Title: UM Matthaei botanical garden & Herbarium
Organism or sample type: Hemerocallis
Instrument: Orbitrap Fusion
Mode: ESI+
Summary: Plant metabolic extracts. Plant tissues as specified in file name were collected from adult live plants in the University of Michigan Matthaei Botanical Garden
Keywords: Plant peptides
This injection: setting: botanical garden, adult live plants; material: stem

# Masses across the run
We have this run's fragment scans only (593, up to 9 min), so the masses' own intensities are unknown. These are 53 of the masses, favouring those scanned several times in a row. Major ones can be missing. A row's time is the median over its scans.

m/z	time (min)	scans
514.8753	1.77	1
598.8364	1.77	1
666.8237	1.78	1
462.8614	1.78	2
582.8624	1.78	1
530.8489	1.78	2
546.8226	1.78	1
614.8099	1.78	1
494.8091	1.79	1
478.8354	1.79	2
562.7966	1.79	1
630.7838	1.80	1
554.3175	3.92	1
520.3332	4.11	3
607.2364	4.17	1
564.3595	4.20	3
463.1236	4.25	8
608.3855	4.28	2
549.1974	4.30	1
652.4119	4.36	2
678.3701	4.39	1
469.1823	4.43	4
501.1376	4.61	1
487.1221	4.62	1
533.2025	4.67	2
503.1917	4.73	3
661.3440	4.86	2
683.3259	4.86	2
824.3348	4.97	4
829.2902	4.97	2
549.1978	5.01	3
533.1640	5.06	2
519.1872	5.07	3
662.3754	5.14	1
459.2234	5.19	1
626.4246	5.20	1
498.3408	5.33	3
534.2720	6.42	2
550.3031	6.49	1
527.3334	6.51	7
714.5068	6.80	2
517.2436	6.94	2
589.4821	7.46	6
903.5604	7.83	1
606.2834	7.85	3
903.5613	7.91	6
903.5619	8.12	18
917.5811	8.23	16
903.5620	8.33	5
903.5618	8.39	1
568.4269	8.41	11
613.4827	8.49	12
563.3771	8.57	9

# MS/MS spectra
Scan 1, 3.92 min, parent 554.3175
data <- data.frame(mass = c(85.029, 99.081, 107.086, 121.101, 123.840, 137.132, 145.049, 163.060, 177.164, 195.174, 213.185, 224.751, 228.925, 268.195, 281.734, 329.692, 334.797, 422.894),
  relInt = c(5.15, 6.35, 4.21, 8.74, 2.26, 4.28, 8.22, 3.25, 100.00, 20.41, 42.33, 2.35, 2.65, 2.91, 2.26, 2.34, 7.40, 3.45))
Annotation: Ion C25H48NO12+, likely [M+NH4]+ of C25H44O12; structure open.
Peak assignments:
- 85.029: C4H5O2+
- 99.081: C6H11O+
- 107.086: C8H11+
- 121.101: C9H13+
- 137.132: C10H17+
- 145.049: C6H9O4+
- 177.164: C13H21+
- 195.174: C13H23O+
- 213.185: C13H25O2+

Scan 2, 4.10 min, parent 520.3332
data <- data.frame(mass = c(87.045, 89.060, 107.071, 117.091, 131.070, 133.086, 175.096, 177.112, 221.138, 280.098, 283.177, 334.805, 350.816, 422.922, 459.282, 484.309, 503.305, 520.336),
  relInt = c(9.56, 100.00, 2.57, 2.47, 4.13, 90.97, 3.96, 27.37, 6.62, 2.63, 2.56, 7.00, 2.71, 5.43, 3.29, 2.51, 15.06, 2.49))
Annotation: Putatively undecaethylene glycol (C22H46O12, [M+NH4]+): OCCOCCOCCOCCOCCOCCOCCOCCOCCOCCOCCO. Class: Organic oxygen compounds / Organooxygen compounds.
Peak assignments:
- 87.045: C4H7O2+
- 89.060: C4H9O2+ (*CCOCCO)
- 131.070: C6H11O3+
- 133.086: C6H13O3+ (*CCOCCOCCO)
- 177.112: C8H17O4+ (*CCOCCOCCOCCO)
- 221.138: C10H21O5+ (*CCOCCOCCOCCOCCO)
- 503.305: C22H47O12+ loss of NH3
- 520.336: precursor

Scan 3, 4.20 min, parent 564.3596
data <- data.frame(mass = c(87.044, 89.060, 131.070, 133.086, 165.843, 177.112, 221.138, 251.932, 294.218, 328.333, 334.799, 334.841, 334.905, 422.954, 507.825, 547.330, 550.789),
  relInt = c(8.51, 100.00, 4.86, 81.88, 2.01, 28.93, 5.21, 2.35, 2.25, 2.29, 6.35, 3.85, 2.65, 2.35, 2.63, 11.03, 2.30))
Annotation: Tentative: dodecaethylene glycol (C24H50O13, [M+NH4]+), OCCOCCOCCOCCOCCOCCOCCOCCOCCOCCOCCOCCO, or a close isomer.
Peak assignments:
- 87.044: C4H7O2+
- 89.060: C4H9O2+
- 131.070: C6H11O3+
- 133.086: C6H13O3+
- 177.112: C8H17O4+
- 221.138: C10H21O5+
- 547.330: C24H51O13+ loss of NH3

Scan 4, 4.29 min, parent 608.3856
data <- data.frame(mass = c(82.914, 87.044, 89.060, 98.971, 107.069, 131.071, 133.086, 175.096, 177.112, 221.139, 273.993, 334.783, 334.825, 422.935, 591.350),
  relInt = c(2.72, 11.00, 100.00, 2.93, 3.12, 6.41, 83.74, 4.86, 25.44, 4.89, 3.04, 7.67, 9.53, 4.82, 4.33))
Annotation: Formula C26H54O14, ion [M+NH4]+. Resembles HO-PEG13-OH (OCCOCCOCCOCCOCCOCCOCCOCCOCCOCCOCCOCCOCCO) but not peak for peak; possibly an isomer.
Peak assignments:
- 87.044: C4H7O2+
- 89.060: C4H9O2+
- 133.086: C6H13O3+
- 177.112: C8H17O4+
- 221.139: C10H21O5+

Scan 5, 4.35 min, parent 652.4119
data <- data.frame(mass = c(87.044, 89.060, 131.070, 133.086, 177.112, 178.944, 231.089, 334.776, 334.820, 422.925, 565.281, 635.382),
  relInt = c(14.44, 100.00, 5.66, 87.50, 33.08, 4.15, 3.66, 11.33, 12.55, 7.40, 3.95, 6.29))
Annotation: Level 3: C28H58O15 | [M+NH4]+ | HO-PEG14-OH or isomer | OCCOCCOCCOCCOCCOCCOCCOCCOCCOCCOCCOCCOCCOCCO.
Peak assignments:
- 87.044: C4H7O2+
- 89.060: C4H9O2+
- 131.070: C6H11O3+
- 133.086: C6H13O3+
- 177.112: C8H17O4+

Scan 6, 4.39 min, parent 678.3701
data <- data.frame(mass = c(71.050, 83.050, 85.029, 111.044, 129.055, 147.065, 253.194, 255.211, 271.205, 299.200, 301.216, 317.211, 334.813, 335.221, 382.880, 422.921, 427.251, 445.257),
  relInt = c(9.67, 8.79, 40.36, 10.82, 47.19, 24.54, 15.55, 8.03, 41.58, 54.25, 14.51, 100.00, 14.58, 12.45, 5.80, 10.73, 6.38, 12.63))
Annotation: Ion C32H56NO14+, likely [M+NH4]+ of C32H52O14; structure open. Likely class: Prenol lipids.
Peak assignments:
- 71.050: C4H7O+
- 83.050: C5H7O+
- 85.029: C4H5O2+
- 111.044: C6H7O2+
- 129.055: C6H9O3+
- 147.065: C6H11O4+
- 253.194: C19H25+
- 255.211: C19H27+
- 271.205: C19H27O+
- 299.200: C20H27O2+
- 301.216: C20H29O2+
- 317.211: C20H29O3+
- 335.221: C20H31O4+

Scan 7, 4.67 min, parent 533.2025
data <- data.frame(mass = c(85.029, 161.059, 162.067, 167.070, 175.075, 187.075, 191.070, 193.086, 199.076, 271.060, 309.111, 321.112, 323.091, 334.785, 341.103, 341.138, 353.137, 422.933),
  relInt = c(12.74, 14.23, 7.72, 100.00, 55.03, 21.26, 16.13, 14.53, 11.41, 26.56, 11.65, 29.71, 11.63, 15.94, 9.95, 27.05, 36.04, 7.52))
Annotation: [M+H-H2O]+ of C27H34O12; a weak lead is COc1cc(C2Oc3c(OC)cc(C=CCO)cc3C2COC2OC(CO)C(O)C(O)C2O)cc(OC)c1O or something close to it.
Peak assignments:
- 85.029: C4H5O2+
- 161.059: C10H9O2+
- 167.070: C9H11O3+
- 175.075: C11H11O2+
- 187.075: C12H11O2+
- 191.070: C11H11O3+
- 193.086: C11H13O3+
- 199.076: C13H11O2+
- 271.060: C15H11O5+
- 309.111: C19H17O4+
- 321.112: C20H17O4+
- 323.091: C19H15O5+
- 341.103: C19H17O6+ loss of C8H16O5
- 341.138: C20H21O5+ loss of C7H12O6
- 353.137: C21H21O5+ loss of C6H12O6

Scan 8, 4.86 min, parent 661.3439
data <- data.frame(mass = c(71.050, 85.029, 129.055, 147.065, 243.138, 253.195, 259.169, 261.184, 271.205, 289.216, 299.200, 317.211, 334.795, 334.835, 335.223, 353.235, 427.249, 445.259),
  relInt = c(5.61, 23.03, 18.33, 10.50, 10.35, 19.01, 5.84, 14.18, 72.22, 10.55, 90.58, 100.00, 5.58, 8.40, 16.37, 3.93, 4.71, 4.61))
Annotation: Ion C32H53O14+, likely [M+H]+ of C32H52O14; structure open. Likely class: Prenol lipids.
Peak assignments:
- 71.050: C4H7O+
- 85.029: C4H5O2+
- 129.055: C6H9O3+
- 147.065: C6H11O4+
- 243.138: C16H19O2+
- 253.195: C19H25+
- 259.169: C17H23O2+
- 261.184: C17H25O2+
- 271.205: C19H27O+
- 289.216: C19H29O2+
- 299.200: C20H27O2+
- 317.211: C20H29O3+
- 335.223: C20H31O4+

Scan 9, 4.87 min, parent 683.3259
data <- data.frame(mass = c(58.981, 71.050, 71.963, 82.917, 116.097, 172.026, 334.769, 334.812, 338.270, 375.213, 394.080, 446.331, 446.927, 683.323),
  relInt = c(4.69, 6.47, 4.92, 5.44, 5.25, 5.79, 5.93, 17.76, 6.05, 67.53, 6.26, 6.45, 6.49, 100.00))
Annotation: Appears at about the same time as scan 8, and the two masses fit one molecule, C32H52O14, as [M+H]+ there and [M+Na]+ here. The ion is then C32H52NaO14+.

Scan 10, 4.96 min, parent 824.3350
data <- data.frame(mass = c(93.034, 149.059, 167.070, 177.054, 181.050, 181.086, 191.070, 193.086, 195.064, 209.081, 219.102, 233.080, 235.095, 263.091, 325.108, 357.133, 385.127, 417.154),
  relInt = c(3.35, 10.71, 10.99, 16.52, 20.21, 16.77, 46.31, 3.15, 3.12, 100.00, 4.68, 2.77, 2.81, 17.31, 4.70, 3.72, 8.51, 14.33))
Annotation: Ion C39H54NO18+, likely [M+NH4]+ of C39H50O18; structure open. Likely class: Lignan glycosides.
Peak assignments:
- 149.059: C9H9O2+
- 167.070: C9H11O3+
- 177.054: C10H9O3+
- 181.050: C9H9O4+
- 181.086: C10H13O3+
- 191.070: C11H11O3+
- 209.081: C11H13O4+
- 219.102: C13H15O3+
- 263.091: C14H15O5+
- 325.108: C19H17O5+
- 385.127: C21H21O7+
- 417.154: C22H25O8+
Candidates for C39H50O18 [M+NH4]+, with the chance of each:
- COc1cc(C2OCC3C(c4cc(OC)c(OC(CO)C(O)c5cc(OC)c(OC6OC(CO)C(O)C(O)C6O)c(OC)c5)c(OC)c4)OCC23)cc(OC)c1O: 0.09
- COc1cc(C(O)C(CO)Oc2c(OC)cc(C3OCC4C(c5cc(OC)c(OC6OC(CO)C(O)C(O)C6O)c(OC)c5)OCC34)cc2OC)cc(OC)c1O: 0.07
- not listed: 0.84

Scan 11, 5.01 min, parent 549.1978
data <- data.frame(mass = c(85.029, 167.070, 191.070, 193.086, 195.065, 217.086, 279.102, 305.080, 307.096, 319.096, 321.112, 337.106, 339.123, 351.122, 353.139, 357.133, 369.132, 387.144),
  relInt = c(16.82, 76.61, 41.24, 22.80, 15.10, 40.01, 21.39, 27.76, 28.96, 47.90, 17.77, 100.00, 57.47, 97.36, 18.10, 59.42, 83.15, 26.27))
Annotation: [M+H]+ of C27H32O12; a weak lead is COc1cc(C2Oc3c(OC)cc(C=CC=O)cc3C2COC2OC(CO)C(O)C(O)C2O)cc(OC)c1O or something close to it. Likely class: 2-arylbenzofuran flavonoids.
Peak assignments:
- 85.029: C4H5O2+
- 167.070: C9H11O3+
- 191.070: C11H11O3+
- 193.086: C11H13O3+
- 195.065: C10H11O4+
- 217.086: C13H13O3+
- 279.102: C18H15O3+
- 307.096: C19H15O4+
- 321.112: C20H17O4+
- 337.106: C20H17O5+
- 339.123: C20H19O5+
- 351.122: C21H19O5+ loss of C6H14O7
- 353.139: C21H21O5+ loss of C6H12O7
- 357.133: C20H21O6+ loss of C7H12O6
- 369.132: C21H21O6+ loss of C6H12O6
- 387.144: C21H23O7+ loss of C6H10O5
Candidates for C27H32O12 [M+H]+, with the chance of each:
- COc1cc(C2Oc3c(OC)cc(C=CC=O)cc3C2COC2OC(CO)C(O)C(O)C2O)cc(OC)c1O: 0.27
- not listed: 0.73

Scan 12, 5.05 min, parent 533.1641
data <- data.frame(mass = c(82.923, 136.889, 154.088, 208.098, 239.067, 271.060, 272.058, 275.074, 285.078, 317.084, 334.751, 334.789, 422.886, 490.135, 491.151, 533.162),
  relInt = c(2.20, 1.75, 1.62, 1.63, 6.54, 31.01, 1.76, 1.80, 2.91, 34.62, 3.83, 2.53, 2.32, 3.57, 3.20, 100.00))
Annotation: Ion C24H30NaO12+, likely [M+Na]+ of C24H30O12; structure open.
Peak assignments:
- 239.067: C13H12NaO3+
- 271.060: C15H11O5+
- 275.074: C9H16NaO8+
- 317.084: C11H18NaO9+
- 491.151: C22H28NaO11+ loss of C2H2O
- 533.162: precursor
Candidates for C24H30O12 [M+Na]+, with the chance of each:
- CC(=O)c1c(C)cc2cccc(OC3OC(COC4OCC(O)C(O)C4O)C(O)C(O)C3O)c2c1O: 0.19
- not listed: 0.81

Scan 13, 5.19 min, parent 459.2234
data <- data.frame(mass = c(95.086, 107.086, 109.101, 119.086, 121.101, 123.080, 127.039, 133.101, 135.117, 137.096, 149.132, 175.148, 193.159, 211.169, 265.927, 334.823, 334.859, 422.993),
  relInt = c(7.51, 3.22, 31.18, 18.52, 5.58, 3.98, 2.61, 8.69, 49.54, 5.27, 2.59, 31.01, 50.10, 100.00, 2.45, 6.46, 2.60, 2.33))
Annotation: [M+H]+ of C22H34O10; a weak lead is CC1=CC(=O)CC(C)(C)C1CCC(C)OC1OC(COC(=O)CC(=O)O)C(O)C(O)C1O or something close to it. Likely class: Fatty Acyls.
Peak assignments:
- 95.086: C7H11+
- 109.101: C8H13+
- 119.086: C9H11+
- 121.101: C9H13+
- 133.101: C10H13+
- 135.117: C10H15+
- 137.096: C9H13O+
- 175.148: C13H19+
- 193.159: C13H21O+
- 211.169: C13H23O2+

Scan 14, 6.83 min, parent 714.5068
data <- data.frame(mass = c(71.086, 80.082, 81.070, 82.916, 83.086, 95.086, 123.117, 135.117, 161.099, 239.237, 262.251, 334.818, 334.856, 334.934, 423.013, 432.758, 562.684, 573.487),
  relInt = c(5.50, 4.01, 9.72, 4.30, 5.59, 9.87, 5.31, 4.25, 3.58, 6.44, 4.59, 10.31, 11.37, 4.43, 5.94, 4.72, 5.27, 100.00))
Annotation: Lipid: PE 34:3 (C39H72NO8P, [M+H]+).
Peak assignments:
- 71.086: C5H11+
- 81.070: C6H9+
- 83.086: C6H11+
- 95.086: C7H11+
- 123.117: C9H15+
- 135.117: C10H15+
- 239.237: C16H31O+
- 573.487: C37H65O4+ loss of C2H8NO4P

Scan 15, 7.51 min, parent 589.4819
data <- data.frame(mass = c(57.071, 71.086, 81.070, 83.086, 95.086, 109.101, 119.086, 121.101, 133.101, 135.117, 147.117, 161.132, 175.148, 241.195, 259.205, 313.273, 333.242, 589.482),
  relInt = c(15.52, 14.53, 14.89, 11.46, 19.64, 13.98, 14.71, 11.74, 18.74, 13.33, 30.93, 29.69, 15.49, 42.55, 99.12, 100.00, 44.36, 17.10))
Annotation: Ion C37H65O5+, likely [M+H]+ of C37H64O5; structure open.
Peak assignments:
- 57.071: C4H9+
- 71.086: C5H11+
- 81.070: C6H9+
- 83.086: C6H11+
- 95.086: C7H11+
- 109.101: C8H13+
- 119.086: C9H11+
- 121.101: C9H13+
- 133.101: C10H13+
- 135.117: C10H15+
- 147.117: C11H15+
- 161.132: C12H17+
- 175.148: C13H19+
- 241.195: C18H25+
- 259.205: C18H27O+
- 313.273: C19H37O3+
- 333.242: C21H33O3+
- 589.482: precursor

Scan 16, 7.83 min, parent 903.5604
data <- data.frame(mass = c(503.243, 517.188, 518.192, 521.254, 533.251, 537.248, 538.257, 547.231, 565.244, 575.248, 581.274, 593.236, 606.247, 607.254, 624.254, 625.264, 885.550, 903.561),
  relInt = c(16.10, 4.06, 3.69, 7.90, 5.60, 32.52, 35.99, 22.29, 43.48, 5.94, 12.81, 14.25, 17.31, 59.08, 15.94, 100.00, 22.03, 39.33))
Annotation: [M+H]+ of C55H74N4O7; a weak lead is C=Cc1c(C)c2cc3nc(c4c5nc(cc6[nH]c(cc1[nH]2)c(C)c6CC)C(C)=C5C(=O)OC4(O)C(=O)OC)C(CCC(=O)OCC=C(C)CCCC(C)CCCC(C)CCCC(C)C)C3C or something close to it. Likely class: Tetrapyrroles and derivatives.
Peak assignments:
- 517.188: C31H25N4O4+
- 537.248: C32H33N4O4+
- 547.231: C30H33N3O7+•
- 565.244: C33H33N4O5+
- 575.248: C31H35N4O7+
- 581.274: C34H37N4O5+
- 606.247: C37H36NO7+
- 607.254: C35H35N4O6+
- 625.264: C35H37N4O7+
- 885.550: C55H73N4O6+ loss of H2O
- 903.561: precursor

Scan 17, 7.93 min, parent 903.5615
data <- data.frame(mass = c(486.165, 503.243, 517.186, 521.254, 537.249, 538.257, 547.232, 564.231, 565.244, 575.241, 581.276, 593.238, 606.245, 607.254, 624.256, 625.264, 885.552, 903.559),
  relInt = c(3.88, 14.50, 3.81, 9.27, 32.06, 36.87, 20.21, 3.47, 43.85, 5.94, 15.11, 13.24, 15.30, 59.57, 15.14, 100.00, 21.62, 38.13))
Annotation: [M+H]+ of C55H74N4O7; a weak lead is C=Cc1c(C)c2cc3nc(c4c5nc(cc6[nH]c(cc1[nH]2)c(C)c6CC)C(C)=C5C(=O)OC4(O)C(=O)OC)C(CCC(=O)OCC=C(C)CCCC(C)CCCC(C)CCCC(C)C)C3C or something close to it. Likely class: Tetrapyrroles and derivatives.
Peak assignments:
- 537.249: C32H33N4O4+
- 565.244: C33H33N4O5+
- 575.241: C37H35O6+
- 581.276: C34H37N4O5+
- 593.238: C34H33N4O6+
- 606.245: C35H34N4O6+•
- 607.254: C35H35N4O6+
- 624.256: C35H36N4O7+•
- 625.264: C35H37N4O7+
- 885.552: C55H73N4O6+ loss of H2O
- 903.559: precursor

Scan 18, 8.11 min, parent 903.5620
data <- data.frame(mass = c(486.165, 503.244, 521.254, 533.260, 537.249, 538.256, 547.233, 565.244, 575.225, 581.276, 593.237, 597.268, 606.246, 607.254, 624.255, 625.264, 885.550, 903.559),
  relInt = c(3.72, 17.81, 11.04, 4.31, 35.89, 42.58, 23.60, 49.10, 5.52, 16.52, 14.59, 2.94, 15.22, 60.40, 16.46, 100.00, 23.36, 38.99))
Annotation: [M+H]+ of C55H74N4O7; a weak lead is C=Cc1c(C)c2cc3nc(c4c5nc(cc6[nH]c(cc1[nH]2)c(C)c6CC)C(C)=C5C(=O)OC4(O)C(=O)OC)C(CCC(=O)OCC=C(C)CCCC(C)CCCC(C)CCCC(C)C)C3C or something close to it. Likely class: Tetrapyrroles and derivatives.
Peak assignments:
- 537.249: C32H33N4O4+
- 538.256: C29H36N3O7+
- 547.233: C33H31N4O4+
- 565.244: C33H33N4O5+
- 581.276: C34H37N4O5+
- 593.237: C34H33N4O6+
- 606.246: C35H34N4O6+•
- 607.254: C35H35N4O6+
- 625.264: C35H37N4O7+
- 885.550: C55H73N4O6+ loss of H2O
- 903.559: precursor

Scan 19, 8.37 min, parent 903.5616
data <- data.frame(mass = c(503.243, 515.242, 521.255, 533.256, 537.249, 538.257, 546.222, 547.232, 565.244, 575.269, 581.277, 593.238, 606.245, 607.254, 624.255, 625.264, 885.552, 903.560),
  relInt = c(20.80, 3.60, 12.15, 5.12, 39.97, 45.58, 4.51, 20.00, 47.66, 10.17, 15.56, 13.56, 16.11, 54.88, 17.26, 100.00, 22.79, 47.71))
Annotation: [M+H]+ of C55H74N4O7; a weak lead is C=Cc1c(C)c2cc3nc(c4c5nc(cc6[nH]c(cc1[nH]2)c(C)c6CC)C(C)=C5C(=O)OC4(O)C(=O)OC)C(CCC(=O)OCC=C(C)CCCC(C)CCCC(C)CCCC(C)C)C3C or something close to it. Likely class: Tetrapyrroles and derivatives.
Peak assignments:
- 537.249: C32H33N4O4+
- 546.222: C30H32N3O7+
- 547.232: C33H31N4O4+
- 565.244: C33H33N4O5+
- 575.269: C37H37NO5+•
- 581.277: C34H37N4O5+
- 593.238: C34H33N4O6+
- 606.245: C35H34N4O6+•
- 607.254: C35H35N4O6+
- 625.264: C35H37N4O7+
- 885.552: C55H73N4O6+ loss of H2O
- 903.560: precursor

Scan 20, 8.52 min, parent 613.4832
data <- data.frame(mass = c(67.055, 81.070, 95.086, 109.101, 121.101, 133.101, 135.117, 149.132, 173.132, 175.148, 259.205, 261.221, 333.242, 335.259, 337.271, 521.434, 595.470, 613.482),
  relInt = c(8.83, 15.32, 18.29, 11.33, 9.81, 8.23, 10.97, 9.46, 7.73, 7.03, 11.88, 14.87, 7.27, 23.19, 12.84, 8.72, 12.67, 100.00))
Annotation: Ion C39H65O5+, likely [M+H]+ of C39H64O5; structure open. Likely class: Glycerolipids.
Peak assignments:
- 67.055: C5H7+
- 81.070: C6H9+
- 95.086: C7H11+
- 109.101: C8H13+
- 121.101: C9H13+
- 133.101: C10H13+
- 135.117: C10H15+
- 149.132: C11H17+
- 173.132: C13H17+
- 175.148: C13H19+
- 259.205: C18H27O+
- 261.221: C18H29O+
- 333.242: C21H33O3+
- 335.259: C21H35O3+
- 521.434: C36H57O2+ loss of C3H8O3
- 595.470: C39H63O4+ loss of H2O
- 613.482: precursor

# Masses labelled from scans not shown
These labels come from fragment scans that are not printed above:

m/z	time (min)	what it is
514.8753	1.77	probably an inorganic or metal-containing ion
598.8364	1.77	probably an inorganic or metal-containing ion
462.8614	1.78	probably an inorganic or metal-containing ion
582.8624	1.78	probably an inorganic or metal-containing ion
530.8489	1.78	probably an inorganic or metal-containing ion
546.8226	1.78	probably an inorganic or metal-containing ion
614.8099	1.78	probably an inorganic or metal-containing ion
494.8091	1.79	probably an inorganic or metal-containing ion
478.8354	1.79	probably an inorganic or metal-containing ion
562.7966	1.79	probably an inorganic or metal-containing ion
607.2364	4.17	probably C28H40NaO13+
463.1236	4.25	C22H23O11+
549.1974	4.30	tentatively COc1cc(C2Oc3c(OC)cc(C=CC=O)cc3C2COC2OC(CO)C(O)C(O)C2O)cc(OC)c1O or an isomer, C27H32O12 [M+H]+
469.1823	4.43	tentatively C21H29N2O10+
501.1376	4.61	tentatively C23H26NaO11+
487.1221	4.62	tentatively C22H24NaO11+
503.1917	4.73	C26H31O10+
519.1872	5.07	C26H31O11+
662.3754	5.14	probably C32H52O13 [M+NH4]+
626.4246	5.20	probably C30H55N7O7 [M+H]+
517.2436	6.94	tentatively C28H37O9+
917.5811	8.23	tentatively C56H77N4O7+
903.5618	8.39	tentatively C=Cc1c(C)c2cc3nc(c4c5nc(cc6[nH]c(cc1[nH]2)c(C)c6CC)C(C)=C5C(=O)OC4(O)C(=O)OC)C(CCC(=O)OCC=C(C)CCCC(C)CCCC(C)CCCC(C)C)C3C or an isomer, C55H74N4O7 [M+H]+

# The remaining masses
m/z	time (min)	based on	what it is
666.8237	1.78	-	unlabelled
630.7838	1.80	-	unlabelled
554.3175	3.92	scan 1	probably C25H44O12 [M+NH4]+
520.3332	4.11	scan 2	putatively undecaethylene glycol, C22H46O12 [M+NH4]+, usually a lab contaminant
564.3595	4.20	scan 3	tentatively dodecaethylene glycol or an isomer, C24H50O13 [M+NH4]+, usually a lab contaminant
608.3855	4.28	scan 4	tentatively HO-PEG13-OH or an isomer, C26H54O14 [M+NH4]+, usually a lab contaminant
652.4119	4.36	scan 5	tentatively HO-PEG14-OH or an isomer, C28H58O15 [M+NH4]+, usually a lab contaminant
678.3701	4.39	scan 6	probably C32H52O14 [M+NH4]+
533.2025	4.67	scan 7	tentatively COc1cc(C2Oc3c(OC)cc(C=CCO)cc3C2COC2OC(CO)C(O)C(O)C2O)cc(OC)c1O or an isomer, C27H34O12 [M+H-H2O]+
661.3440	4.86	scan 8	probably C32H52O14 [M+H]+
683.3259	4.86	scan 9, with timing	probably [M+Na]+ of the molecule that gives 661.3440 (C32H52O14)
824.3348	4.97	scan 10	probably C39H50O18 [M+NH4]+
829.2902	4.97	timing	probably [M+Na]+ of the molecule that gives 824.3348 (C39H50O18)
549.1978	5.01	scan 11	tentatively COc1cc(C2Oc3c(OC)cc(C=CC=O)cc3C2COC2OC(CO)C(O)C(O)C2O)cc(OC)c1O or an isomer, C27H32O12 [M+H]+
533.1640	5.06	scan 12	probably C24H30O12 [M+Na]+
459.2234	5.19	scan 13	tentatively CC1=CC(=O)CC(C)(C)C1CCC(C)OC1OC(COC(=O)CC(=O)O)C(O)C(O)C1O or an isomer, C22H34O10 [M+H]+
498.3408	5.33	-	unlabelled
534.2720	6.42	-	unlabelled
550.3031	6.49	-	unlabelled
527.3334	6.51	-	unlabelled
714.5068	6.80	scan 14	PE 34:3, C39H72NO8P [M+H]+
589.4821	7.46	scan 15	probably C37H64O5 [M+H]+
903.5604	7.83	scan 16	tentatively C=Cc1c(C)c2cc3nc(c4c5nc(cc6[nH]c(cc1[nH]2)c(C)c6CC)C(C)=C5C(=O)OC4(O)C(=O)OC)C(CCC(=O)OCC=C(C)CCCC(C)CCCC(C)CCCC(C)C)C3C or an isomer, C55H74N4O7 [M+H]+
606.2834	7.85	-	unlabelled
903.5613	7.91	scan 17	tentatively C=Cc1c(C)c2cc3nc(c4c5nc(cc6[nH]c(cc1[nH]2)c(C)c6CC)C(C)=C5C(=O)OC4(O)C(=O)OC)C(CCC(=O)OCC=C(C)CCCC(C)CCCC(C)CCCC(C)C)C3C or an isomer, C55H74N4O7 [M+H]+
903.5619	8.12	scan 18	tentatively C=Cc1c(C)c2cc3nc(c4c5nc(cc6[nH]c(cc1[nH]2)c(C)c6CC)C(C)=C5C(=O)OC4(O)C(=O)OC)C(CCC(=O)OCC=C(C)CCCC(C)CCCC(C)CCCC(C)C)C3C or an isomer, C55H74N4O7 [M+H]+
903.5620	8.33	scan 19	tentatively C=Cc1c(C)c2cc3nc(c4c5nc(cc6[nH]c(cc1[nH]2)c(C)c6CC)C(C)=C5C(=O)OC4(O)C(=O)OC)C(CCC(=O)OCC=C(C)CCCC(C)CCCC(C)CCCC(C)C)C3C or an isomer, C55H74N4O7 [M+H]+
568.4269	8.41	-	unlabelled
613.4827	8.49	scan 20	probably C39H64O5 [M+H]+
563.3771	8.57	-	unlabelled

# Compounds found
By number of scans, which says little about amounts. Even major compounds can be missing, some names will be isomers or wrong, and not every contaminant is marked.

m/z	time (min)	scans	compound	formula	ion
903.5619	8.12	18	tentatively C=Cc1c(C)c2cc3nc(c4c5nc(cc6[nH]c(cc1[nH]2)c(C)c6CC)C(C)=C5C(=O)OC4(O)C(=O)OC)C(CCC(=O)OCC=C(C)CCCC(C)CCCC(C)CCCC(C)C)C3C or an isomer	C55H74N4O7	[M+H]+
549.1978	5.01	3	tentatively COc1cc(C2Oc3c(OC)cc(C=CC=O)cc3C2COC2OC(CO)C(O)C(O)C2O)cc(OC)c1O or an isomer	C27H32O12	[M+H]+
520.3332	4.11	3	putatively undecaethylene glycol, usually a lab contaminant	C22H46O12	[M+NH4]+
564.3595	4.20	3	tentatively dodecaethylene glycol or an isomer, usually a lab contaminant	C24H50O13	[M+NH4]+
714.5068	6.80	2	PE 34:3	C39H72NO8P	[M+H]+
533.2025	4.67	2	tentatively COc1cc(C2Oc3c(OC)cc(C=CCO)cc3C2COC2OC(CO)C(O)C(O)C2O)cc(OC)c1O or an isomer	C27H34O12	[M+H-H2O]+
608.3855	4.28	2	tentatively HO-PEG13-OH or an isomer, usually a lab contaminant	C26H54O14	[M+NH4]+
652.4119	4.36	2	tentatively HO-PEG14-OH or an isomer, usually a lab contaminant	C28H58O15	[M+NH4]+
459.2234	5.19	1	tentatively CC1=CC(=O)CC(C)(C)C1CCC(C)OC1OC(COC(=O)CC(=O)O)C(O)C(O)C1O or an isomer	C22H34O10	[M+H]+